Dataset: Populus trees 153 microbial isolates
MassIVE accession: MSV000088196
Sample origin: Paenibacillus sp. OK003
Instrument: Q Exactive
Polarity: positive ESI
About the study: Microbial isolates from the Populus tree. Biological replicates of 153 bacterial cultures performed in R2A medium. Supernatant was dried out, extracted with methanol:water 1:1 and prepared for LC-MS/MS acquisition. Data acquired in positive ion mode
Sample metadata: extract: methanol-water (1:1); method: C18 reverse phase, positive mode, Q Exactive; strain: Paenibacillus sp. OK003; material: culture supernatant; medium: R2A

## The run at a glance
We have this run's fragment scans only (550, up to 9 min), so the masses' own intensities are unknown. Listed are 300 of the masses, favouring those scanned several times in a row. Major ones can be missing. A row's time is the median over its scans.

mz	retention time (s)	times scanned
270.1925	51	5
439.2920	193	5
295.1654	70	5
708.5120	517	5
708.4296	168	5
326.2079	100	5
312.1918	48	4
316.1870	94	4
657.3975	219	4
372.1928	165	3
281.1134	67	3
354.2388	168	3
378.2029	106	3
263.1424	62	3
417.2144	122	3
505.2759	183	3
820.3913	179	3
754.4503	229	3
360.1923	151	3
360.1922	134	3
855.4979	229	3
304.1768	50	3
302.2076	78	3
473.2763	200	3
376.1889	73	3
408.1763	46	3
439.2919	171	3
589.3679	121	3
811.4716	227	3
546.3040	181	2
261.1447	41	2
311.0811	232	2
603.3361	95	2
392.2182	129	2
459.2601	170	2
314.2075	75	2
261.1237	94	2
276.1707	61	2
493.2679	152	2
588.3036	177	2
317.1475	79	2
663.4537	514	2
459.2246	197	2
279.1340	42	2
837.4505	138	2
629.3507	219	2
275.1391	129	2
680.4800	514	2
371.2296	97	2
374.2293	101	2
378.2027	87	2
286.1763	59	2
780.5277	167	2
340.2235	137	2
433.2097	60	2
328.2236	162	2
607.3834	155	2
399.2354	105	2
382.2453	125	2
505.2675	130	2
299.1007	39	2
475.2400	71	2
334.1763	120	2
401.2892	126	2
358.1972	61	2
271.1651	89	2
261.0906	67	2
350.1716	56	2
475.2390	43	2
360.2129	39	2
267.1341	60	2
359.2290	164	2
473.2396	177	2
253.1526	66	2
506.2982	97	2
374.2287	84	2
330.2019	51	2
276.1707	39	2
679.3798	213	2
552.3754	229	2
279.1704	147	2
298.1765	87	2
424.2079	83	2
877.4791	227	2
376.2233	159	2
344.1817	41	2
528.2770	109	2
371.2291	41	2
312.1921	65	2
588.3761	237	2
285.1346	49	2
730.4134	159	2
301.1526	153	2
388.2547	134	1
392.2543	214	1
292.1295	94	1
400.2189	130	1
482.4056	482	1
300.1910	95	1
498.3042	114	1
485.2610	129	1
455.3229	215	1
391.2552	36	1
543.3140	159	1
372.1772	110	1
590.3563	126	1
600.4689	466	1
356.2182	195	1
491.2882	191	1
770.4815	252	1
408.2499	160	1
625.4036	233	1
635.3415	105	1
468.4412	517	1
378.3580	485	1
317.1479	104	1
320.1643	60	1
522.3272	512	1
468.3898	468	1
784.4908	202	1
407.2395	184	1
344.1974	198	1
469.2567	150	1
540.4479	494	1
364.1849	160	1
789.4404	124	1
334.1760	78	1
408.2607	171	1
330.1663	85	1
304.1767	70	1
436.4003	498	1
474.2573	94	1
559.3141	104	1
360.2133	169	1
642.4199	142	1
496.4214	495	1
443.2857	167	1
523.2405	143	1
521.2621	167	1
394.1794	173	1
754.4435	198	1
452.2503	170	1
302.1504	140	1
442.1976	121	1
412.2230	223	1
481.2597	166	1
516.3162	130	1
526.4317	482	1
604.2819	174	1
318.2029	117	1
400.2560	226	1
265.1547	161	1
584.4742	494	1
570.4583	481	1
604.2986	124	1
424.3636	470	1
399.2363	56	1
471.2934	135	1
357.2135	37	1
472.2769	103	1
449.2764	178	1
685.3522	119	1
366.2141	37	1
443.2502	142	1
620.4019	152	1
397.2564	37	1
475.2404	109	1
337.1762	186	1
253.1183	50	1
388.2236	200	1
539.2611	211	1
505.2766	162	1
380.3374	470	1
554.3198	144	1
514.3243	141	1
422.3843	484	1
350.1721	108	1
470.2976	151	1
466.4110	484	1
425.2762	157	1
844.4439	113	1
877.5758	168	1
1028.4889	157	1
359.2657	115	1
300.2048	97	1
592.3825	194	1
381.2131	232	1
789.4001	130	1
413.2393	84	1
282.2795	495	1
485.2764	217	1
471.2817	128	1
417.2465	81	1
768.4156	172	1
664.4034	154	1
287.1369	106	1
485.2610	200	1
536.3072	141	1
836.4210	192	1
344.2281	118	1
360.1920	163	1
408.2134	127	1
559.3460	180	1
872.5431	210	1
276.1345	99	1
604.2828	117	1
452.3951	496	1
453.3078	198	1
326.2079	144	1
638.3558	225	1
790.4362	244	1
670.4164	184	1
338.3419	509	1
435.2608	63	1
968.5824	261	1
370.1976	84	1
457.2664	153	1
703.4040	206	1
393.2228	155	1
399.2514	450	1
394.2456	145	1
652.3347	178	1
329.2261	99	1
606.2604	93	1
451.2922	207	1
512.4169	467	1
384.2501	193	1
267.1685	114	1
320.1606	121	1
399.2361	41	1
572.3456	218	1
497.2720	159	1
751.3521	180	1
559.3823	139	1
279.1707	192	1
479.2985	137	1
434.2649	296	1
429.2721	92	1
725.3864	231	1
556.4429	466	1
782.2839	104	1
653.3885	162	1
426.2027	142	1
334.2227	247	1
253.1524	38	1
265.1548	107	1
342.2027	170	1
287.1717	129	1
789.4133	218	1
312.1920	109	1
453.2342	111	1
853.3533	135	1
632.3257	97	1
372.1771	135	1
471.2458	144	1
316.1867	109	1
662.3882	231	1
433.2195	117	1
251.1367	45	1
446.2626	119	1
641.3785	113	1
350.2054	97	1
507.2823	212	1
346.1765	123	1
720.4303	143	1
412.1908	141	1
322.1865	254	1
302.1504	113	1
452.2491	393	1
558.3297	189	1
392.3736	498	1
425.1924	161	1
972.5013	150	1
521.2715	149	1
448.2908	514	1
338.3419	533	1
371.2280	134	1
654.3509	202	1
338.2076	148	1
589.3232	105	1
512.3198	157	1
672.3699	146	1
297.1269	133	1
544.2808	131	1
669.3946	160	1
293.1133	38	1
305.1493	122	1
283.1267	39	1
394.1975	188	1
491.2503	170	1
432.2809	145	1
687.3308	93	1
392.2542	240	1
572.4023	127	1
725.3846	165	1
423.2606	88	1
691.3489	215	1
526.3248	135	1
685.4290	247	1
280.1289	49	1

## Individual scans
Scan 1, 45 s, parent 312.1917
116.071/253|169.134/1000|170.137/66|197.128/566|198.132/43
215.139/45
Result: [M+H]+ of C15H25N3O4; a weak lead is Pro-Val-Pro, CC(C)C(NC(=O)C1CCCN1)C(=O)N1CCCC1C(=O)O or something close to it. Class: Carboxylic acids and derivatives.
Fragment ions: 116.071 C5H10NO2+ (C10H16N2O2 lost) | 169.134 C9H17N2O+ (C6H9NO3 lost) | 197.128 C10H17N2O2+ (C5H9NO2 lost) | 215.139 C10H19N2O3+ (C5H7NO lost)
Possible structures for C15H25N3O4 [M+H]+ (probability): Pro-Val-Pro, CC(C)C(NC(=O)C1CCCN1)C(=O)N1CCCC1C(=O)O: 0.48 | Val-pro-pro, CC(C)C(N)C(=O)N1CCCC1C(=O)N1CCCC1C(=O)O: 0.11 | other: 0.41

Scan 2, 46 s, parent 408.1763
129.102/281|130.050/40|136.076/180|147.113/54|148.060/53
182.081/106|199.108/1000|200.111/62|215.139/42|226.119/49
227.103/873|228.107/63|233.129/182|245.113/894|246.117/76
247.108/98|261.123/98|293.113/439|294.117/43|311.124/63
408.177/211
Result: [M+H]+ of C19H25N3O7; a weak lead is Pro-Glu-Tyr, O=C(O)CCC(NC(=O)C1CCCN1)C(=O)NC(Cc1ccc(O)cc1)C(=O)O or something close to it.
Fragment ions: 130.050 C5H8NO3+ | 136.076 C8H10NO+ | 147.113 C6H15N2O2+ | 148.060 C5H10NO4+ | 182.081 C9H12NO3+ | 199.108 C9H15N2O3+ | 215.139 C10H19N2O3+ (C9H7NO4 lost) | 226.119 C10H16N3O3+ (C9H10O4 lost) | 227.103 C10H15N2O4+ (C9H11NO3 lost) | 233.129 C13H17N2O2+ (C6H9NO5 lost) | 245.113 C10H17N2O5+ (C9H9NO2 lost) | 247.108 C13H15N2O3+ (C6H11NO4 lost) | 261.123 C14H17N2O3+ (C5H9NO4 lost) | 293.113 C14H17N2O5+ (C5H9NO2 lost) | 311.124 C14H19N2O6+ (C5H7NO lost) | 408.177 C19H26N3O7+ (precursor)
Possible structures for C19H25N3O7 [M+H]+ (probability): Pro-Glu-Tyr, O=C(O)CCC(NC(=O)C1CCCN1)C(=O)NC(Cc1ccc(O)cc1)C(=O)O: 0.30 | other: 0.70

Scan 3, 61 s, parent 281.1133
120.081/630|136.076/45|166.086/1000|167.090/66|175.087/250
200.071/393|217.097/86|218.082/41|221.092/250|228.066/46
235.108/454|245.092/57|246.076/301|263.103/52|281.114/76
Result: Asp-Phe, C13H16N2O5, [M+H]+, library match (level 2). SMILES NC(CC(=O)O)C(O)=NC(Cc1ccccc1)C(=O)O. Belongs to Organic acids and derivatives / Carboxylic acids and derivatives.
Fragment ions: 120.081 C8H10N+ phenylalanine immonium | 166.086 C9H12NO2+ (C4H5NO3 lost) | 175.087 C10H11N2O+ (C3H6O4 lost) | 200.071 C12H10NO2+ | 217.097 C12H13N2O2+ (CH2O2 + H2O lost) | 218.082 C12H12NO3+ (CH5NO2 lost) | 221.092 C11H13N2O3+ from *C(N)C(O)=NC(Cc1ccccc1)C(=O)O | 228.066 C13H10NO3+ (2 H2O + NH3 lost) | 235.108 C12H15N2O3+ (CH2O2 lost) | 245.092 C13H13N2O3+ (2 H2O lost) | 246.076 C13H12NO4+ (H2O + NH3 lost) | 263.103 C13H15N2O4+ (H2O lost) | 281.114 C13H17N2O5+ (precursor)

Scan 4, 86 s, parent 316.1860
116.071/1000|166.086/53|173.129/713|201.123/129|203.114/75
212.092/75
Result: [M+H]+ of C14H25N3O5; a weak lead is Leu-Ser-Pro, CC(C)CC(N)C(=O)NC(CO)C(=O)N1CCCC1C(=O)O or something close to it. Class: Carboxylic acids and derivatives.
Fragment ions: 116.071 C5H10NO2+ | 166.086 C9H12NO2+ (C5H14N2O3 lost) | 173.129 C8H17N2O2+ (C6H9NO3 lost) | 201.123 C9H17N2O3+ (C5H9NO2 lost) | 212.092 C10H14NO4+ (C4H12N2O lost)

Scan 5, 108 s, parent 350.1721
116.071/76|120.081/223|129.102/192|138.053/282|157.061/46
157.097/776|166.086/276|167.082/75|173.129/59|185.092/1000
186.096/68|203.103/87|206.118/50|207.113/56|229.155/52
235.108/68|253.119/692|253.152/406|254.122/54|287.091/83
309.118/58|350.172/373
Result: [M+H]+ of C17H23N3O5; a weak lead is Pro-Ser-Phe, O=C(O)C(Cc1ccccc1)NC(=O)C(CO)NC(=O)C1CCCN1 or something close to it.
Fragment ions: 116.071 C5H10NO2+ | 120.081 C8H10N+ | 157.061 C6H9N2O3+ (C11H15NO2 lost) | 157.097 C7H13N2O2+ (C10H11NO3 lost) | 166.086 C9H12NO2+ (C8H12N2O3 lost) | 167.082 C8H11N2O2+ (C9H13NO3 lost) | 173.129 C8H17N2O2+ (C9H7NO3 lost) | 185.092 C8H13N2O3+ (C9H11NO2 lost) | 203.103 C8H15N2O4+ (C9H9NO lost) | 206.118 C12H16NO2+ (C5H8N2O3 lost) | 207.113 C11H15N2O2+ (C6H9NO3 lost) | 229.155 C11H21N2O3+ (C6H3NO2 lost) | 235.108 C12H15N2O3+ (C5H9NO2 lost) | 253.119 C12H17N2O4+ (C5H7NO lost) | 350.172 C17H24N3O5+ (precursor)

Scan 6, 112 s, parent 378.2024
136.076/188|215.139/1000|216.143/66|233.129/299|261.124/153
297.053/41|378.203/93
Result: Likely Tyr-Pro-Val, CC(C)C(NC(=O)C1CCCN1C(=O)C(N)Cc1ccc(O)cc1)C(=O)O or a close isomer (C19H27N3O5, [M+H]+). Class: Carboxylic acids and derivatives.
Fragment ions: 136.076 C8H10NO+ | 215.139 C10H19N2O3+ (C9H9NO2 lost) | 233.129 C13H17N2O2+ (C6H11NO3 lost) | 261.124 C14H17N2O3+ (C5H11NO2 lost) | 378.203 C19H28N3O5+ (precursor)

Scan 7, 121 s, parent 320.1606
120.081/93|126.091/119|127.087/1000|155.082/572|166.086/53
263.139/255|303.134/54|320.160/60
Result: Likely Gly-Pro-Phe, NCC(=O)N1CCCC1C(=O)NC(Cc1ccccc1)C(=O)O or a close isomer (C16H21N3O4, [M+H]+). Class: Polypeptides.
Fragment ions: 120.081 C8H10N+ | 126.091 C7H12NO+ (C9H10N2O3 lost) | 127.087 C6H11N2O+ (C10H11NO3 lost) | 155.082 C7H11N2O2+ (C9H11NO2 lost) | 166.086 C9H12NO2+ (C7H10N2O2 lost) | 263.139 C14H19N2O3+ (C2H3NO lost) | 303.134 C16H19N2O4+ (NH3 lost) | 320.160 C16H22N3O4+ (precursor)

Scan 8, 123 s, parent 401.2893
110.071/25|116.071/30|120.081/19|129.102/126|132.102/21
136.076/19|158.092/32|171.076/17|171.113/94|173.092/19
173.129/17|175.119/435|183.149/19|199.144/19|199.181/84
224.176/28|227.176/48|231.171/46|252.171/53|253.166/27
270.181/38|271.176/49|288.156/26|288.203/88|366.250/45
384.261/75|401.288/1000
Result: Likely IIR, CCC(C)C(N)C(=O)NC(C(=O)NC(CCCN=C(N)N)C(=O)O)C(C)CC or a close isomer (C18H36N6O4, [M+H]+). Class: Polypeptides.
Fragment ions: 110.071 C5H8N3+ | 116.071 C5H10NO2+ | 120.081 C8H10N+ | 132.102 C6H14NO2+ | 136.076 C8H10NO+ | 158.092 C6H12N3O2+ | 171.076 C7H11N2O3+ | 171.113 C8H15N2O2+ | 173.092 C7H13N2O3+ | 173.129 C8H17N2O2+ | 175.119 C6H15N4O2+ | 183.149 C10H19N2O+ | 199.144 C10H19N2O2+ | 199.181 C11H23N2O+ | 224.176 C12H22N3O+ (C6H15N3O3 lost) | 227.176 C12H23N2O2+ (C6H14N4O2 lost) | 231.171 C11H23N2O3+ (C7H14N4O lost) | 252.171 C13H22N3O2+ (C5H15N3O2 lost) | 253.166 C12H21N4O2+ (C6H16N2O2 lost) | 270.181 C13H24N3O3+ (C5H13N3O lost) | 271.176 C12H23N4O3+ (C6H14N2O lost) | 288.203 C12H26N5O3+ (C6H11NO lost) | 366.250 C18H32N5O3+ (H2O + NH3 lost) | 384.261 C18H34N5O4+ (NH3 lost) | 401.288 C18H37N6O4+ (precursor)

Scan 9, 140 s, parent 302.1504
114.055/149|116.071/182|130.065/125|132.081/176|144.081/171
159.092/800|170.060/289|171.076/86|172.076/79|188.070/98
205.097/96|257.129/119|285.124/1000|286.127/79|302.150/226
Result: C16H19N3O3, [M+H]+: trp-pro or an isomer (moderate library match). NC(Cc1c[nH]c2ccccc12)C(=O)N1CCCC1C(=O)O. (Organic acids and derivatives > Carboxylic acids and derivatives).
Fragment ions: 132.081 C9H10N+ (C7H10N2O3 lost) | 144.081 C10H10N+ (C6H10N2O3 lost) | 159.092 C10H11N2+ (C6H9NO3 lost) | 170.060 C11H8NO+ (C5H12N2O2 lost) | 257.129 C15H17N2O2+ (CH3NO lost) | 285.124 C16H17N2O3+ (NH3 lost) | 302.150 C16H20N3O3+ (precursor)

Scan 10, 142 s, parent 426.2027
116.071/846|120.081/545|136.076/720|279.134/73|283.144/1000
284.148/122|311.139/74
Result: Likely Phe-Tyr-Pro, NC(Cc1ccccc1)C(=O)NC(Cc1ccc(O)cc1)C(=O)N1CCCC1C(=O)O or a close isomer (C23H27N3O5, [M+H]+). Class: Carboxylic acids and derivatives.
Fragment ions: 116.071 C5H10NO2+ | 120.081 C8H10N+ | 136.076 C8H10NO+ | 279.134 C14H19N2O4+ (C9H9NO lost) | 283.144 C17H19N2O2+ (C6H9NO3 lost) | 311.139 C18H19N2O3+ (C5H9NO2 lost)

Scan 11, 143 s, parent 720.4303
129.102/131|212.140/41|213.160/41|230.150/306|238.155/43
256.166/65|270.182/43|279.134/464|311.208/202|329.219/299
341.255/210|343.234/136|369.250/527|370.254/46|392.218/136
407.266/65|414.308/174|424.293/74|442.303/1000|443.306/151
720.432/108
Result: [M+H]+ of C35H57N7O9; a weak lead is CCC(C)C(NC(=O)C(NC(=O)C(CCCCN)NC(=O)C(N)C(C)O)C(C)C)C(=O)N1CCCC1C(=O)NC(Cc1ccc(O)cc1)C(=O)O or something close to it.
Fragment ions: 212.140 C10H18N3O2+ | 213.160 C11H21N2O2+ | 230.150 C10H20N3O3+ | 238.155 C12H20N3O2+ | 256.166 C12H22N3O3+ | 270.182 C13H24N3O3+ | 279.134 C14H19N2O4+ | 311.208 C15H27N4O3+ | 329.219 C15H29N4O4+ | 341.255 C17H33N4O3+ | 343.234 C16H31N4O4+ | 407.266 C21H35N4O4+ | 414.308 C20H40N5O4+ | 720.432 C35H58N7O9+ (precursor)

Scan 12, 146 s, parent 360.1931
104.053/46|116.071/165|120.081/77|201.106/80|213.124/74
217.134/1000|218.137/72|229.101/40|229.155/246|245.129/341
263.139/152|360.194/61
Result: Likely Pro-Phe-Pro, O=C(NC(Cc1ccccc1)C(=O)N1CCCC1C(=O)O)C1CCCN1 or a close isomer (C19H25N3O4, [M+H]+). Class: Polypeptides.
Fragment ions: 116.071 C5H10NO2+ | 120.081 C8H10N+ | 213.124 C10H17N2O3+ (C9H9NO lost) | 217.134 C13H17N2O+ (C6H9NO3 lost) | 229.101 C18H13+ | 229.155 C11H21N2O3+ (C8H5NO lost) | 245.129 C14H17N2O2+ (C5H9NO2 lost) | 263.139 C14H19N2O3+ (C5H7NO lost) | 360.194 C19H26N3O4+ (precursor)

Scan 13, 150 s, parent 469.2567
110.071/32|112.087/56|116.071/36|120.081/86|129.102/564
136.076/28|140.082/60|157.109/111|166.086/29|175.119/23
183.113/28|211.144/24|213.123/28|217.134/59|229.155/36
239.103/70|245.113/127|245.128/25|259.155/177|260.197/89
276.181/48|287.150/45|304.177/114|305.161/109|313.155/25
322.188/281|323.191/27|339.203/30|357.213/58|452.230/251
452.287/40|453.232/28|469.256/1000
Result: [M+H]+ of C24H32N6O4; a weak lead is Arg-Phe-Phe, NC(N)=NCCCC(N)C(=O)NC(Cc1ccccc1)C(=O)NC(Cc1ccccc1)C(=O)O or something close to it. Class: Polypeptides.
Fragment ions: 110.071 C5H8N3+ | 112.087 C5H10N3+ | 116.071 C5H10NO2+ | 120.081 C8H10N+ | 136.076 C8H10NO+ | 140.082 C6H10N3O+ | 157.109 C6H13N4O+ | 166.086 C9H12NO2+ | 175.119 C6H15N4O2+ | 183.113 C9H15N2O2+ | 211.144 C11H19N2O2+ | 213.123 C10H17N2O3+ | 217.134 C13H17N2O+ | 229.155 C11H21N2O3+ | 239.103 C11H15N2O4+ | 245.128 C14H17N2O2+ | 259.155 C14H19N4O+ | 260.197 C12H26N3O3+ | 276.181 C14H22N5O+ (C10H11NO3 lost) | 287.150 C15H19N4O2+ (C9H14N2O2 lost) | 304.177 C15H22N5O2+ (C9H11NO2 lost) | 305.161 C15H21N4O3+ (C9H12N2O lost) | 313.155 C18H21N2O3+ (C6H12N4O lost) | 322.188 C15H24N5O3+ (C9H9NO lost) | 339.203 C16H27N4O4+ (C8H6N2 lost) | 452.230 C24H30N5O4+ (NH3 lost) | 469.256 C24H33N6O4+ (precursor)
Possible structures for C24H32N6O4 [M+H]+ (probability): Arg-Phe-Phe, NC(N)=NCCCC(N)C(=O)NC(Cc1ccccc1)C(=O)NC(Cc1ccccc1)C(=O)O: 0.39 | Phe-Arg-Phe, NC(N)=NCCCC(NC(=O)C(N)Cc1ccccc1)C(=O)NC(Cc1ccccc1)C(=O)O: 0.05 | other: 0.56

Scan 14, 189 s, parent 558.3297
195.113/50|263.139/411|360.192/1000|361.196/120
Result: Likely CC(C)C(N)C(=O)NC(C(=O)N1CCCC1C(=O)N1CCCC1C(=O)NC(Cc1ccccc1)C(=O)O)C(C)C or a close isomer (C29H43N5O6, [M+H]+). Class: Polypeptides.
Fragment ions: 195.113 C10H15N2O2+ | 263.139 C14H19N2O3+ | 360.192 C19H26N3O4+ (C10H18N2O2 lost)

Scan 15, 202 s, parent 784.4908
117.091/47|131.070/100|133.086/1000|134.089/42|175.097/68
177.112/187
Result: [M+NH4]+ of C34H70O18; best candidate, uncertain: HO-PEG17-OH, OCCOCCOCCOCCOCCOCCOCCOCCOCCOCCOCCOCCOCCOCCOCCOCCOCCO. Class: Organooxygen compounds.
Fragment ions: 117.091 C6H13O2+ | 131.070 C6H11O3+ | 133.086 C6H13O3+ | 175.097 C8H15O4+ | 177.112 C8H17O4+
Possible structures for C34H70O18 [M+NH4]+ (probability): HO-PEG17-OH, OCCOCCOCCOCCOCCOCCOCCOCCOCCOCCOCCOCCOCCOCCOCCOCCOCCO: 0.57 | other: 0.43

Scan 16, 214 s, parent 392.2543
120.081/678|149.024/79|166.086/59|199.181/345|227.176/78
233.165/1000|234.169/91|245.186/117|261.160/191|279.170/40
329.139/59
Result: [M+H]+ of C21H33N3O4; a weak lead is Phe-Leu-Leu, CC(C)CC(NC(=O)C(CC(C)C)NC(=O)C(N)Cc1ccccc1)C(=O)O or something close to it. Class: Polypeptides.
Fragment ions: 120.081 C8H10N+ | 149.024 C8H5O3+ | 166.086 C9H12NO2+ | 199.181 C11H23N2O+ (C10H11NO3 lost) | 227.176 C12H23N2O2+ (C9H11NO2 lost) | 233.165 C14H21N2O+ (C7H13NO3 lost) | 245.186 C12H25N2O3+ (C9H9NO lost) | 261.160 C15H21N2O2+ (C6H13NO2 lost) | 279.170 C15H23N2O3+ (C6H11NO lost)
Possible structures for C21H33N3O4 [M+H]+ (probability): Phe-Leu-Leu, CC(C)CC(NC(=O)C(CC(C)C)NC(=O)C(N)Cc1ccccc1)C(=O)O: 0.34 | Phe-Leu-Ile, CCC(C)C(NC(=O)C(CC(C)C)NC(=O)C(N)Cc1ccccc1)C(=O)O: 0.14 | Phe-Ile-Leu, CCC(C)C(NC(=O)C(N)Cc1ccccc1)C(=O)NC(CC(C)C)C(=O)O: 0.08 | Phe-Ile-Ile, CCC(C)C(NC(=O)C(NC(=O)C(N)Cc1ccccc1)C(C)CC)C(=O)O: 0.05 | other: 0.39

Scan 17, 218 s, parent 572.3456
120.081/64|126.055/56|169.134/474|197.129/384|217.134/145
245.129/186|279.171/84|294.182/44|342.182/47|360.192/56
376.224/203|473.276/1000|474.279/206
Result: [M+H]+ of C30H45N5O6; a weak lead is CC(C)CC(NC(=O)C(Cc1ccccc1)NC(=O)C1CCCN1C(=O)C1CCCN1C(=O)C(N)C(C)C)C(=O)O or something close to it. Class: Polypeptides.
Fragment ions: 120.081 C8H10N+ | 126.055 C6H8NO2+ | 169.134 C9H17N2O+ | 197.129 C10H17N2O2+ | 217.134 C13H17N2O+ | 245.129 C14H17N2O2+ | 279.171 C15H23N2O3+ | 294.182 C15H24N3O3+ | 342.182 C19H24N3O3+ | 360.192 C19H26N3O4+ | 376.224 C20H30N3O4+ (C10H16N2O2 lost) | 473.276 C25H37N4O5+ (C5H9NO lost)

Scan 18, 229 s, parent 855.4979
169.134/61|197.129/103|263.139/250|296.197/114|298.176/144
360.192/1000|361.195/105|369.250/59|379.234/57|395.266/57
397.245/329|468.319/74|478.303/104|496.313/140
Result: [M+H]+ of C43H66N8O10; a weak lead is CC(C)C(NC(=O)C(NC(=O)C1CCCN1C(=O)C(N)C(C)O)C(C)C)C(=O)NC(C(=O)N1CCCC1C(=O)N1CCCC1C(=O)NC(Cc1ccccc1)C(=O)O)C(C)C or something close to it. Class: Polypeptides.
Fragment ions: 169.134 C9H17N2O+ | 197.129 C10H17N2O2+ | 263.139 C14H19N2O3+ | 296.197 C15H26N3O3+ | 298.176 C14H24N3O4+

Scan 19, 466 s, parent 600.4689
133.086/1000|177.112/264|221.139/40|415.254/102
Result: Likely Polidocanol, CCCCCCCCCCCCOCCOCCOCCOCCOCCOCCOCCOCCOCCO or a close isomer (C30H62O10, [M+NH4]+). Class: Organooxygen compounds.
Fragment ions: 133.086 C6H13O3+ | 177.112 C8H17O4+ | 221.139 C10H21O5+ | 415.254 C18H39O10+ (C12H27N lost)

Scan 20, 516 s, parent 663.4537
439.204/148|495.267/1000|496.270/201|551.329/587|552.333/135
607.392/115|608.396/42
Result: [M+H]+ of C42H63O4P, probably Tris(2,4-di-tert-butylphenyl)phosphate, CC(C)(C)c1ccc(OP(=O)(Oc2ccc(C(C)(C)C)cc2C(C)(C)C)Oc2ccc(C(C)(C)C)cc2C(C)(C)C)c(C(C)(C)C)c1. Class: Organic phosphoric acids and derivatives.
Fragment ions: 439.204 C26H32O4P+ | 495.267 C30H40O4P+ (C12H24 lost) | 551.329 C34H48O4P+ (C8H16 lost) | 607.392 C38H56O4P+ (C4H8 lost)
Possible structures for C42H63O4P [M+H]+ (probability): Tris(2,4-di-tert-butylphenyl)phosphate, CC(C)(C)c1ccc(OP(=O)(Oc2ccc(C(C)(C)C)cc2C(C)(C)C)Oc2ccc(C(C)(C)C)cc2C(C)(C)C)c(C(C)(C)C)c1: 0.84 | other: 0.16

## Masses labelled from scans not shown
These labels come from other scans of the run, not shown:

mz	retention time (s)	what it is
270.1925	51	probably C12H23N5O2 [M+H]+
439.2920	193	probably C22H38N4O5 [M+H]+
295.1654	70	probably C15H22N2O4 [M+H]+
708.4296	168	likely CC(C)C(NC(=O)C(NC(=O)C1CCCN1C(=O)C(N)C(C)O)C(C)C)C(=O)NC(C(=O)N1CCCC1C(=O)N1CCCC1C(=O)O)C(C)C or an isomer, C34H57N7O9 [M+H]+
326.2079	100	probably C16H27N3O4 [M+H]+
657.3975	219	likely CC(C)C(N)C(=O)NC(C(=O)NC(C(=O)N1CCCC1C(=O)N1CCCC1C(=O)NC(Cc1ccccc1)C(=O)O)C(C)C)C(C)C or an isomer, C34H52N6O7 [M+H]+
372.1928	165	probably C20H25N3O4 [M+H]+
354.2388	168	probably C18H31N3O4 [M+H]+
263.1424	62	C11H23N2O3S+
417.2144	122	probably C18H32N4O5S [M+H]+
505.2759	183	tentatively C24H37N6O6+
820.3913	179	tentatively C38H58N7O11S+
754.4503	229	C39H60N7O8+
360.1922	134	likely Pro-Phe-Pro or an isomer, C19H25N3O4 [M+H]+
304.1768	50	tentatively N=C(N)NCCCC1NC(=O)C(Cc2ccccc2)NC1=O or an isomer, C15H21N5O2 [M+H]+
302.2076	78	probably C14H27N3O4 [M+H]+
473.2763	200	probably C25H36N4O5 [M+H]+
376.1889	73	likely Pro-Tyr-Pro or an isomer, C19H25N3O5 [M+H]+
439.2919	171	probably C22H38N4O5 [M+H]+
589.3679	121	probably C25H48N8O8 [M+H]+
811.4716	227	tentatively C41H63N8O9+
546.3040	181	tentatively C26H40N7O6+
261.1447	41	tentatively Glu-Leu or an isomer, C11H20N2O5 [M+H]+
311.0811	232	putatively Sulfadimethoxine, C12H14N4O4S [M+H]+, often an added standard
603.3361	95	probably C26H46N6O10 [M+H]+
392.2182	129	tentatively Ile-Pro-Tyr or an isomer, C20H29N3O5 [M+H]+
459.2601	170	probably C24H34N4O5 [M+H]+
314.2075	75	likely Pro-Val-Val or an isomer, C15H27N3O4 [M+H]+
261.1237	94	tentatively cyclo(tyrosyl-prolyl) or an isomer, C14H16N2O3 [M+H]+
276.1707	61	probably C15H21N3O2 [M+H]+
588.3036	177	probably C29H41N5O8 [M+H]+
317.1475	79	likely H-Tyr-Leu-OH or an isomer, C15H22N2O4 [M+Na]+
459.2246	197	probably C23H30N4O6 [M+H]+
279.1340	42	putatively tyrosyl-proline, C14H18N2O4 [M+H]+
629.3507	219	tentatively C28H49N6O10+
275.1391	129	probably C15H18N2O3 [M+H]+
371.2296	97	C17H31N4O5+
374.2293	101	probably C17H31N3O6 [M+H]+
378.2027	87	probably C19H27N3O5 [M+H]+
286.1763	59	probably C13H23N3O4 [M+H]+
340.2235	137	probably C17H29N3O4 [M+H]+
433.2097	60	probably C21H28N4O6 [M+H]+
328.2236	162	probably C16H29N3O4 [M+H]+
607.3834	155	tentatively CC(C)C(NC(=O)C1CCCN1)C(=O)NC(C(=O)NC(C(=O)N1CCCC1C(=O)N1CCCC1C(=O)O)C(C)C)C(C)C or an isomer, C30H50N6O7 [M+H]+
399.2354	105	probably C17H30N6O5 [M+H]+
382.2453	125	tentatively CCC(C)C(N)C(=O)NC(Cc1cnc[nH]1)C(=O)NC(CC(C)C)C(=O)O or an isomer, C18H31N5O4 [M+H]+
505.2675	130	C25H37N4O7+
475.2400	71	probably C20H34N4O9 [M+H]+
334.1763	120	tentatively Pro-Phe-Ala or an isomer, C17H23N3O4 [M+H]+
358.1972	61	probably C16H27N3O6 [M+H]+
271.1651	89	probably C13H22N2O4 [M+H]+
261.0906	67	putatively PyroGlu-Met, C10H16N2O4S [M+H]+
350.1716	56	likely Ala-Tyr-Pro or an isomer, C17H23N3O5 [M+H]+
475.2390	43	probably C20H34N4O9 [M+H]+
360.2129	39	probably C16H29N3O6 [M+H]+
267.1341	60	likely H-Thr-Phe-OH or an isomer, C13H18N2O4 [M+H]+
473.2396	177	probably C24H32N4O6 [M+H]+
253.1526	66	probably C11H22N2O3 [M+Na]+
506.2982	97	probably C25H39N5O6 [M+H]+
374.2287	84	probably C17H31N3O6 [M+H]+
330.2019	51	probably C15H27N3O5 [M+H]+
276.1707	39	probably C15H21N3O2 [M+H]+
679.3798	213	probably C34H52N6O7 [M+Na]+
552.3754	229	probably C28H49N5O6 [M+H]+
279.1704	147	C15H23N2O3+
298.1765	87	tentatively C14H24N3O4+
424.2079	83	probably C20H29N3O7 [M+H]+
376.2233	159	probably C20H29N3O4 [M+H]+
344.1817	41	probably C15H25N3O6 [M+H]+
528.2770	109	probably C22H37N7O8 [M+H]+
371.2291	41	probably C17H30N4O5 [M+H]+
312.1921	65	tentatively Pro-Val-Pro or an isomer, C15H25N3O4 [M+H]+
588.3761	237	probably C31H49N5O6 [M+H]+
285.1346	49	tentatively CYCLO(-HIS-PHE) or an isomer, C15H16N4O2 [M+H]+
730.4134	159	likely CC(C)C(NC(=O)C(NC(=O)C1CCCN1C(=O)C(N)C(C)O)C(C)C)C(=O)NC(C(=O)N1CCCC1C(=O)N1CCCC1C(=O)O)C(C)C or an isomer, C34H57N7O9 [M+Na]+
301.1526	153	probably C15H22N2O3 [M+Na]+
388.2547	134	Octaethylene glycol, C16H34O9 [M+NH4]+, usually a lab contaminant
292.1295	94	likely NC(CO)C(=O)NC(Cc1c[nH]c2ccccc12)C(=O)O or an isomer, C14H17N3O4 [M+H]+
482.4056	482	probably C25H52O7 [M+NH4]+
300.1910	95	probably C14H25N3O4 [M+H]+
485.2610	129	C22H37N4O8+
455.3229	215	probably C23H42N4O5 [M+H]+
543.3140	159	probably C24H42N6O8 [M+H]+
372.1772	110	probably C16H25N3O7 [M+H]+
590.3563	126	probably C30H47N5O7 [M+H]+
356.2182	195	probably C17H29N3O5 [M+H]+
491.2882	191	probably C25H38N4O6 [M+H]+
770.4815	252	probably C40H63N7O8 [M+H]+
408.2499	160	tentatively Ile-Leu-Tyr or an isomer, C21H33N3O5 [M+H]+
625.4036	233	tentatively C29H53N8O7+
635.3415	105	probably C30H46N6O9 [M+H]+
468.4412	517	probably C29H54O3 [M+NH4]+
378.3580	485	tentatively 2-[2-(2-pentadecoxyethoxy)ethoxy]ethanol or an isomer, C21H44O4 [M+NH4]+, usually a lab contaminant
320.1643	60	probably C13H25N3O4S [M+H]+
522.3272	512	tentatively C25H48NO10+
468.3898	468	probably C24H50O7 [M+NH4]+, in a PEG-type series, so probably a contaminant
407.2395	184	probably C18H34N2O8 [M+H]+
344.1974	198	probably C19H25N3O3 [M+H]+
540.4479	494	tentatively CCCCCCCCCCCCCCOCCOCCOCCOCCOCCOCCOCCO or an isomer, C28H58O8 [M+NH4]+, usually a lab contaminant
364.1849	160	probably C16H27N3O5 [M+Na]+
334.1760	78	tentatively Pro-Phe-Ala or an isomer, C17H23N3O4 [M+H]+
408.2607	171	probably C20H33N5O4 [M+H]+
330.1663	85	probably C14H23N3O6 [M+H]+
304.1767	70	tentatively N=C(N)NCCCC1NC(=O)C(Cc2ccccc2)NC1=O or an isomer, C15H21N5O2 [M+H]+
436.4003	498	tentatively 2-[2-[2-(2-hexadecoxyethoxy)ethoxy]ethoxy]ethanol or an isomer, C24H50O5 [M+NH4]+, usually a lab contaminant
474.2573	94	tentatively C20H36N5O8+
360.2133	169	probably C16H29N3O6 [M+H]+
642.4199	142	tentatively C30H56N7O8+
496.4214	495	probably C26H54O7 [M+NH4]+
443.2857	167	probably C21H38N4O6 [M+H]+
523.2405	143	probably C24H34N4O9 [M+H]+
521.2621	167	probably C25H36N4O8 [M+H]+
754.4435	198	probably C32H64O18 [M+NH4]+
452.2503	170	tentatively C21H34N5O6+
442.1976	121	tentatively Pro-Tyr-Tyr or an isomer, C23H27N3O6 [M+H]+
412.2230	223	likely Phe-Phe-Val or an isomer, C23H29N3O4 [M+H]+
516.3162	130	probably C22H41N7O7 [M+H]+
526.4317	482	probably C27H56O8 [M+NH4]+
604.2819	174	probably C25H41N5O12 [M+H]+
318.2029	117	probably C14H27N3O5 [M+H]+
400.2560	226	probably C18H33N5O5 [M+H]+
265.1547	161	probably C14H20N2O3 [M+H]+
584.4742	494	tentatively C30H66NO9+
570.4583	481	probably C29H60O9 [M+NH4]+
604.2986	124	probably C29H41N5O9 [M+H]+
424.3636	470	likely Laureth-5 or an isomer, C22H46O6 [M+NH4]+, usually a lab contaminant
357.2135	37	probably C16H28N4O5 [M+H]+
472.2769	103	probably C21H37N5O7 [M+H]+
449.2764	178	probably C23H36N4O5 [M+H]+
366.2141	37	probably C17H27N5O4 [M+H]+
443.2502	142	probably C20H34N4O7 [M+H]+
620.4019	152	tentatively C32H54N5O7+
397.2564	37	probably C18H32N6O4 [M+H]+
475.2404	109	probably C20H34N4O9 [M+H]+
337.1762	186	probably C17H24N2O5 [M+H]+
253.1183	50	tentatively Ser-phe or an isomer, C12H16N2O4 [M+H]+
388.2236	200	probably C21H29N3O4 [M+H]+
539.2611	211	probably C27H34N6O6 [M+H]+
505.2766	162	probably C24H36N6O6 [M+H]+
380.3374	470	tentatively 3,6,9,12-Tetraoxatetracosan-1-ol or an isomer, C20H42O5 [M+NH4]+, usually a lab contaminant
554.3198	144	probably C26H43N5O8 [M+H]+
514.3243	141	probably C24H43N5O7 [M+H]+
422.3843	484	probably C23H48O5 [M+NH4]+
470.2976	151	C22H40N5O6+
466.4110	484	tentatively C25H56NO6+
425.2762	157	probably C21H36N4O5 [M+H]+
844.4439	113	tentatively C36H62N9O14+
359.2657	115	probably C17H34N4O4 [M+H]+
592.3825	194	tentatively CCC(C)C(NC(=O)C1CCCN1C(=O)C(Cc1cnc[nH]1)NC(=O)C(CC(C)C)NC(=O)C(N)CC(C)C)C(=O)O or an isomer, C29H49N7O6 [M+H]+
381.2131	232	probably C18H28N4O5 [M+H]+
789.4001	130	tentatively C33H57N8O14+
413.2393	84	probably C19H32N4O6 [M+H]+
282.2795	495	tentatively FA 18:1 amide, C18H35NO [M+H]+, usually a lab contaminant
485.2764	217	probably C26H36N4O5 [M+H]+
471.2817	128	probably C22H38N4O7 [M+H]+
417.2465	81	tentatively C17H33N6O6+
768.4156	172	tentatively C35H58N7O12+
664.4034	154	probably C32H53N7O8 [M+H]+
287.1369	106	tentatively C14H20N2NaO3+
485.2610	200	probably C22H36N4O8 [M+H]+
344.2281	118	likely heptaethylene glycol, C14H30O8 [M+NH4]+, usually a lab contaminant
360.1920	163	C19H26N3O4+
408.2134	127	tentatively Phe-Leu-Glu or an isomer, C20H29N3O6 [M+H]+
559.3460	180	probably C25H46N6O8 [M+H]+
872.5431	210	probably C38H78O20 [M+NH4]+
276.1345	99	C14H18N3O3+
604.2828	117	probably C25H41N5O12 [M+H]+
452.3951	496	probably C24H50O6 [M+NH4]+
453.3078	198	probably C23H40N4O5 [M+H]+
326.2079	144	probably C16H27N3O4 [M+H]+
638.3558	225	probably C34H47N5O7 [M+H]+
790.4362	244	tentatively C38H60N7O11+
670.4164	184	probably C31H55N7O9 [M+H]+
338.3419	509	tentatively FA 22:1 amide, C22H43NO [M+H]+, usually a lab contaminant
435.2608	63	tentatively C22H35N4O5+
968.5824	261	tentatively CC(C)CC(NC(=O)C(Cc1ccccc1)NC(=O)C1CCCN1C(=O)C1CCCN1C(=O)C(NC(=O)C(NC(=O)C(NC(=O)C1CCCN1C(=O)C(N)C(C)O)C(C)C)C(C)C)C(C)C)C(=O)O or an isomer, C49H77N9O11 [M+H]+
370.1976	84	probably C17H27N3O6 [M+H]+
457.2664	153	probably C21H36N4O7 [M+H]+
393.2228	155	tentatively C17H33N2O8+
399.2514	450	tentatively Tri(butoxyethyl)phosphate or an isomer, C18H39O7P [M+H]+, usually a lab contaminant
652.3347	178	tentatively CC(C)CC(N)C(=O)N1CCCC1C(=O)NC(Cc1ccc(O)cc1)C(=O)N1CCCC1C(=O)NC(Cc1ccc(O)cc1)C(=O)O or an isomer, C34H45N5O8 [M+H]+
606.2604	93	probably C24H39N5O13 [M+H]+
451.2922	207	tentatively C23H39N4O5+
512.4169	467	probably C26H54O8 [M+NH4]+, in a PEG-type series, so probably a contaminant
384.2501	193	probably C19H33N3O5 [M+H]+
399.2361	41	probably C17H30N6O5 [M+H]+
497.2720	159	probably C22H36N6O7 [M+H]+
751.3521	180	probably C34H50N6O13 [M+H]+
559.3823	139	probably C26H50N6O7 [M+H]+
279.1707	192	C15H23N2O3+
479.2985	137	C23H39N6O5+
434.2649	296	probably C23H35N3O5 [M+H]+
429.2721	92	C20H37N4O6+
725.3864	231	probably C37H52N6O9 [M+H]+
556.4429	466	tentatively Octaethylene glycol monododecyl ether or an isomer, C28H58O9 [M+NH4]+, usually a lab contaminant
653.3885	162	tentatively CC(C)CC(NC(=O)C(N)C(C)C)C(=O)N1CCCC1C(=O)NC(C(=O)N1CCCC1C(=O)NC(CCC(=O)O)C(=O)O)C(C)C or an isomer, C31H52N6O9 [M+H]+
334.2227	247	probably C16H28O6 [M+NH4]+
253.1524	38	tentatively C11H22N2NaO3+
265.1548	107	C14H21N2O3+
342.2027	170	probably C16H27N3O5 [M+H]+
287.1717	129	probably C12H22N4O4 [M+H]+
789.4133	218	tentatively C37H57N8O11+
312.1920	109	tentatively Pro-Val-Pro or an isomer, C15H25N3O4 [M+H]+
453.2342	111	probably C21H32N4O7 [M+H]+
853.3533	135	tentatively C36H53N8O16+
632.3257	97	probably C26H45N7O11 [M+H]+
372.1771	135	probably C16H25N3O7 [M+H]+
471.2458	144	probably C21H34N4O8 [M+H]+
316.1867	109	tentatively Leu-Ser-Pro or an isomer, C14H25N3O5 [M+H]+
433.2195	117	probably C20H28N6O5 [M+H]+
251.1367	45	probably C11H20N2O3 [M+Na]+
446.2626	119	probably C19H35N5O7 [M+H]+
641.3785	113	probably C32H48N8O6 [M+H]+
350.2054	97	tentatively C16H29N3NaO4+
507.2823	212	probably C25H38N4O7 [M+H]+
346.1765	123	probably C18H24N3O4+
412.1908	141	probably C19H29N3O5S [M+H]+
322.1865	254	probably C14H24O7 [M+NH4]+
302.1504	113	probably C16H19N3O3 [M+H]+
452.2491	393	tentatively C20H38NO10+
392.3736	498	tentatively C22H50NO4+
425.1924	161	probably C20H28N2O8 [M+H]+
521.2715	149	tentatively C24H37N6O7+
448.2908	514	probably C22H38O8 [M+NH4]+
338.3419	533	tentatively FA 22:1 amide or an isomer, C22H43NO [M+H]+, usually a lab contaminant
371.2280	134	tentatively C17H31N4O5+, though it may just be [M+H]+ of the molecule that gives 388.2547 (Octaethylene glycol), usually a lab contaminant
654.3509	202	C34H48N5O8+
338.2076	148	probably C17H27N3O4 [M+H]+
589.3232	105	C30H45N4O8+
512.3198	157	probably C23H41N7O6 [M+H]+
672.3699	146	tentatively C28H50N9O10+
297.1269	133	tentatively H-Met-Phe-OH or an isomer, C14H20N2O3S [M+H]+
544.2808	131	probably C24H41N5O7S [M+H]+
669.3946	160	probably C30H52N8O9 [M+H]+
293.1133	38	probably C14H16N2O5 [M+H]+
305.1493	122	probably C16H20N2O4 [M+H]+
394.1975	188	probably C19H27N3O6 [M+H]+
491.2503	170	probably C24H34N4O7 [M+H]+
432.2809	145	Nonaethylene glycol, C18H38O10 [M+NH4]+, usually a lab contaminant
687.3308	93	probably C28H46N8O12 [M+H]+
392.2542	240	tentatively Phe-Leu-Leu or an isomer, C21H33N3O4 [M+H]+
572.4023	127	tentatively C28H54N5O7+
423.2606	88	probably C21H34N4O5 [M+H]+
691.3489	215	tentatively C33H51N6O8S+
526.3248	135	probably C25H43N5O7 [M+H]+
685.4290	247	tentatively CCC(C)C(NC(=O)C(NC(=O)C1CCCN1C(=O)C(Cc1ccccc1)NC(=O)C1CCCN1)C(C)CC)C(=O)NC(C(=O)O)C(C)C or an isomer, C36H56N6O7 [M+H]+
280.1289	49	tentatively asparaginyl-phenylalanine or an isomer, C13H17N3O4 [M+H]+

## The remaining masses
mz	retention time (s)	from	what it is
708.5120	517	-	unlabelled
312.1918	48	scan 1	tentatively Pro-Val-Pro or an isomer, C15H25N3O4 [M+H]+
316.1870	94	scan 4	tentatively Leu-Ser-Pro or an isomer, C14H25N3O5 [M+H]+
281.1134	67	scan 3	putatively Asp-Phe, C13H16N2O5 [M+H]+
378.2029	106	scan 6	likely Tyr-Pro-Val or an isomer, C19H27N3O5 [M+H]+
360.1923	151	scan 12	likely Pro-Phe-Pro or an isomer, C19H25N3O4 [M+H]+
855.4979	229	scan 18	tentatively CC(C)C(NC(=O)C(NC(=O)C1CCCN1C(=O)C(N)C(C)O)C(C)C)C(=O)NC(C(=O)N1CCCC1C(=O)N1CCCC1C(=O)NC(Cc1ccccc1)C(=O)O)C(C)C or an isomer, C43H66N8O10 [M+H]+
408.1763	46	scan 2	tentatively Pro-Glu-Tyr or an isomer, C19H25N3O7 [M+H]+
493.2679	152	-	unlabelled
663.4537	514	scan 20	likely Tris(2,4-di-tert-butylphenyl)phosphate, C42H63O4P [M+H]+, usually a lab contaminant
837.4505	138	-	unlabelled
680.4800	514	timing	probably [M+NH4]+ of the molecule that gives 663.4537 (likely Tris(2,4-di-tert-butylphenyl)phosphate), usually a lab contaminant
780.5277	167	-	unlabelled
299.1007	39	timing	probably [M+K]+ of the molecule that gives 261.1447 (tentatively Glu-Leu or an isomer)
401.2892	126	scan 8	likely IIR or an isomer, C18H36N6O4 [M+H]+
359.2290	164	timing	probably [M+NH4]+ of the molecule that gives 364.1849 (C16H27N3O5)
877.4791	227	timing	probably [M+Na]+ of the molecule that gives 855.4979 (C43H66N8O10)
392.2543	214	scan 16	tentatively Phe-Leu-Leu or an isomer, C21H33N3O4 [M+H]+
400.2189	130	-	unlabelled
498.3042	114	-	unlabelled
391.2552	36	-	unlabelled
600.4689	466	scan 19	likely Polidocanol or an isomer, C30H62O10 [M+NH4]+, usually a lab contaminant
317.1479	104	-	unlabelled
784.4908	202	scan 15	tentatively HO-PEG17-OH, C34H70O18 [M+NH4]+, usually a lab contaminant
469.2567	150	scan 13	tentatively Arg-Phe-Phe or an isomer, C24H32N6O4 [M+H]+
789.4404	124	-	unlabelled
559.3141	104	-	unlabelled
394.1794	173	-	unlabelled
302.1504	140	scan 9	tentatively trp-pro or an isomer, C16H19N3O3 [M+H]+
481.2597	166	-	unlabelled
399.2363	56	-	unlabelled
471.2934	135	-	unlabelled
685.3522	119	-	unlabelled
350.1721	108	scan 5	tentatively Pro-Ser-Phe or an isomer, C17H23N3O5 [M+H]+
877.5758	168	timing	probably [2M+H]+ of the molecule that gives 439.2919 (C22H38N4O5)
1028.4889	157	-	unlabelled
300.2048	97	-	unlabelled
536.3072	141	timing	probably [M+Na]+ of the molecule that gives 514.3243 (C24H43N5O7)
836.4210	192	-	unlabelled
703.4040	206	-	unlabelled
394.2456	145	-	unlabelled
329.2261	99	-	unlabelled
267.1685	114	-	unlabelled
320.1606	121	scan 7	likely Gly-Pro-Phe or an isomer, C16H21N3O4 [M+H]+
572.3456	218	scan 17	tentatively CC(C)CC(NC(=O)C(Cc1ccccc1)NC(=O)C1CCCN1C(=O)C1CCCN1C(=O)C(N)C(C)C)C(=O)O or an isomer, C30H45N5O6 [M+H]+
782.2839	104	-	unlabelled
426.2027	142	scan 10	likely Phe-Tyr-Pro or an isomer, C23H27N3O5 [M+H]+
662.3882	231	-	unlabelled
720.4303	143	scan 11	tentatively CCC(C)C(NC(=O)C(NC(=O)C(CCCCN)NC(=O)C(N)C(C)O)C(C)C)C(=O)N1CCCC1C(=O)NC(Cc1ccc(O)cc1)C(=O)O or an isomer, C35H57N7O9 [M+H]+
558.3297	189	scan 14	likely CC(C)C(N)C(=O)NC(C(=O)N1CCCC1C(=O)N1CCCC1C(=O)NC(Cc1ccccc1)C(=O)O)C(C)C or an isomer, C29H43N5O6 [M+H]+
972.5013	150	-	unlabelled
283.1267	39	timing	probably [M+Na]+ of the molecule that gives 261.1447 (tentatively Glu-Leu or an isomer)
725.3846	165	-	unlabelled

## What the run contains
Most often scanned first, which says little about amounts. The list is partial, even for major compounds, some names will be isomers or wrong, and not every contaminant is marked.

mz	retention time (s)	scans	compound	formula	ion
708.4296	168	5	likely CC(C)C(NC(=O)C(NC(=O)C1CCCN1C(=O)C(N)C(C)O)C(C)C)C(=O)NC(C(=O)N1CCCC1C(=O)N1CCCC1C(=O)O)C(C)C or an isomer	C34H57N7O9	[M+H]+
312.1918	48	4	tentatively Pro-Val-Pro or an isomer	C15H25N3O4	[M+H]+
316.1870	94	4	tentatively Leu-Ser-Pro or an isomer	C14H25N3O5	[M+H]+
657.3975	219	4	likely CC(C)C(N)C(=O)NC(C(=O)NC(C(=O)N1CCCC1C(=O)N1CCCC1C(=O)NC(Cc1ccccc1)C(=O)O)C(C)C)C(C)C or an isomer	C34H52N6O7	[M+H]+
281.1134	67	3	putatively Asp-Phe	C13H16N2O5	[M+H]+
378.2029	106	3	likely Tyr-Pro-Val or an isomer	C19H27N3O5	[M+H]+
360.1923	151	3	likely Pro-Phe-Pro or an isomer	C19H25N3O4	[M+H]+
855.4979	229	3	tentatively CC(C)C(NC(=O)C(NC(=O)C1CCCN1C(=O)C(N)C(C)O)C(C)C)C(=O)NC(C(=O)N1CCCC1C(=O)N1CCCC1C(=O)NC(Cc1ccccc1)C(=O)O)C(C)C or an isomer	C43H66N8O10	[M+H]+
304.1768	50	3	tentatively N=C(N)NCCCC1NC(=O)C(Cc2ccccc2)NC1=O or an isomer	C15H21N5O2	[M+H]+
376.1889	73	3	likely Pro-Tyr-Pro or an isomer	C19H25N3O5	[M+H]+
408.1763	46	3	tentatively Pro-Glu-Tyr or an isomer	C19H25N3O7	[M+H]+
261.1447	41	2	tentatively Glu-Leu or an isomer	C11H20N2O5	[M+H]+
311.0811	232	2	putatively Sulfadimethoxine, often an added standard	C12H14N4O4S	[M+H]+
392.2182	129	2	tentatively Ile-Pro-Tyr or an isomer	C20H29N3O5	[M+H]+
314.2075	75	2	likely Pro-Val-Val or an isomer	C15H27N3O4	[M+H]+
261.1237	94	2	tentatively cyclo(tyrosyl-prolyl) or an isomer	C14H16N2O3	[M+H]+
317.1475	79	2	likely H-Tyr-Leu-OH or an isomer	C15H22N2O4	[M+Na]+
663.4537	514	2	likely Tris(2,4-di-tert-butylphenyl)phosphate, usually a lab contaminant	C42H63O4P	[M+H]+
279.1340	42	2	putatively tyrosyl-proline	C14H18N2O4	[M+H]+
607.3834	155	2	tentatively CC(C)C(NC(=O)C1CCCN1)C(=O)NC(C(=O)NC(C(=O)N1CCCC1C(=O)N1CCCC1C(=O)O)C(C)C)C(C)C or an isomer	C30H50N6O7	[M+H]+
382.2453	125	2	tentatively CCC(C)C(N)C(=O)NC(Cc1cnc[nH]1)C(=O)NC(CC(C)C)C(=O)O or an isomer	C18H31N5O4	[M+H]+
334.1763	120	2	tentatively Pro-Phe-Ala or an isomer	C17H23N3O4	[M+H]+
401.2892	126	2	likely IIR or an isomer	C18H36N6O4	[M+H]+
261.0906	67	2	putatively PyroGlu-Met	C10H16N2O4S	[M+H]+
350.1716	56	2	likely Ala-Tyr-Pro or an isomer	C17H23N3O5	[M+H]+
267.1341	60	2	likely H-Thr-Phe-OH or an isomer	C13H18N2O4	[M+H]+
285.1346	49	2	tentatively CYCLO(-HIS-PHE) or an isomer	C15H16N4O2	[M+H]+
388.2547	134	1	Octaethylene glycol, usually a lab contaminant	C16H34O9	[M+NH4]+
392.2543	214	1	tentatively Phe-Leu-Leu or an isomer	C21H33N3O4	[M+H]+
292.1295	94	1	likely NC(CO)C(=O)NC(Cc1c[nH]c2ccccc12)C(=O)O or an isomer	C14H17N3O4	[M+H]+
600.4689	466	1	likely Polidocanol or an isomer, usually a lab contaminant	C30H62O10	[M+NH4]+
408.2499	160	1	tentatively Ile-Leu-Tyr or an isomer	C21H33N3O5	[M+H]+
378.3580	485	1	tentatively 2-[2-(2-pentadecoxyethoxy)ethoxy]ethanol or an isomer, usually a lab contaminant	C21H44O4	[M+NH4]+
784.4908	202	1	tentatively HO-PEG17-OH, usually a lab contaminant	C34H70O18	[M+NH4]+
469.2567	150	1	tentatively Arg-Phe-Phe or an isomer	C24H32N6O4	[M+H]+
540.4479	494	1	tentatively CCCCCCCCCCCCCCOCCOCCOCCOCCOCCOCCOCCO or an isomer, usually a lab contaminant	C28H58O8	[M+NH4]+
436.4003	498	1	tentatively 2-[2-[2-(2-hexadecoxyethoxy)ethoxy]ethoxy]ethanol or an isomer, usually a lab contaminant	C24H50O5	[M+NH4]+
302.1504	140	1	tentatively trp-pro or an isomer	C16H19N3O3	[M+H]+
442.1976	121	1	tentatively Pro-Tyr-Tyr or an isomer	C23H27N3O6	[M+H]+
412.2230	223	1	likely Phe-Phe-Val or an isomer	C23H29N3O4	[M+H]+
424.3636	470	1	likely Laureth-5 or an isomer, usually a lab contaminant	C22H46O6	[M+NH4]+
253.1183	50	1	tentatively Ser-phe or an isomer	C12H16N2O4	[M+H]+
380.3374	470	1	tentatively 3,6,9,12-Tetraoxatetracosan-1-ol or an isomer, usually a lab contaminant	C20H42O5	[M+NH4]+
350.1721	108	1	tentatively Pro-Ser-Phe or an isomer	C17H23N3O5	[M+H]+
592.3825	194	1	tentatively CCC(C)C(NC(=O)C1CCCN1C(=O)C(Cc1cnc[nH]1)NC(=O)C(CC(C)C)NC(=O)C(N)CC(C)C)C(=O)O or an isomer	C29H49N7O6	[M+H]+
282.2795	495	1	tentatively FA 18:1 amide, usually a lab contaminant	C18H35NO	[M+H]+
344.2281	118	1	likely heptaethylene glycol, usually a lab contaminant	C14H30O8	[M+NH4]+
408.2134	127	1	tentatively Phe-Leu-Glu or an isomer	C20H29N3O6	[M+H]+
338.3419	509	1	tentatively FA 22:1 amide, usually a lab contaminant	C22H43NO	[M+H]+
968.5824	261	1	tentatively CC(C)CC(NC(=O)C(Cc1ccccc1)NC(=O)C1CCCN1C(=O)C1CCCN1C(=O)C(NC(=O)C(NC(=O)C(NC(=O)C1CCCN1C(=O)C(N)C(C)O)C(C)C)C(C)C)C(C)C)C(=O)O or an isomer	C49H77N9O11	[M+H]+
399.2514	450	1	tentatively Tri(butoxyethyl)phosphate or an isomer, usually a lab contaminant	C18H39O7P	[M+H]+
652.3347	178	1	tentatively CC(C)CC(N)C(=O)N1CCCC1C(=O)NC(Cc1ccc(O)cc1)C(=O)N1CCCC1C(=O)NC(Cc1ccc(O)cc1)C(=O)O or an isomer	C34H45N5O8	[M+H]+
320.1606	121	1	likely Gly-Pro-Phe or an isomer	C16H21N3O4	[M+H]+
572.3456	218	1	tentatively CC(C)CC(NC(=O)C(Cc1ccccc1)NC(=O)C1CCCN1C(=O)C1CCCN1C(=O)C(N)C(C)C)C(=O)O or an isomer	C30H45N5O6	[M+H]+
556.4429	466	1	tentatively Octaethylene glycol monododecyl ether or an isomer, usually a lab contaminant	C28H58O9	[M+NH4]+
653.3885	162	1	tentatively CC(C)CC(NC(=O)C(N)C(C)C)C(=O)N1CCCC1C(=O)NC(C(=O)N1CCCC1C(=O)NC(CCC(=O)O)C(=O)O)C(C)C or an isomer	C31H52N6O9	[M+H]+
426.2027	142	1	likely Phe-Tyr-Pro or an isomer	C23H27N3O5	[M+H]+
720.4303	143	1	tentatively CCC(C)C(NC(=O)C(NC(=O)C(CCCCN)NC(=O)C(N)C(C)O)C(C)C)C(=O)N1CCCC1C(=O)NC(Cc1ccc(O)cc1)C(=O)O or an isomer	C35H57N7O9	[M+H]+
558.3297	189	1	likely CC(C)C(N)C(=O)NC(C(=O)N1CCCC1C(=O)N1CCCC1C(=O)NC(Cc1ccccc1)C(=O)O)C(C)C or an isomer	C29H43N5O6	[M+H]+
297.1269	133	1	tentatively H-Met-Phe-OH or an isomer	C14H20N2O3S	[M+H]+
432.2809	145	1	Nonaethylene glycol, usually a lab contaminant	C18H38O10	[M+NH4]+
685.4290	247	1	tentatively CCC(C)C(NC(=O)C(NC(=O)C1CCCN1C(=O)C(Cc1ccccc1)NC(=O)C1CCCN1)C(C)CC)C(=O)NC(C(=O)O)C(C)C or an isomer	C36H56N6O7	[M+H]+
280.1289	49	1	tentatively asparaginyl-phenylalanine or an isomer	C13H17N3O4	[M+H]+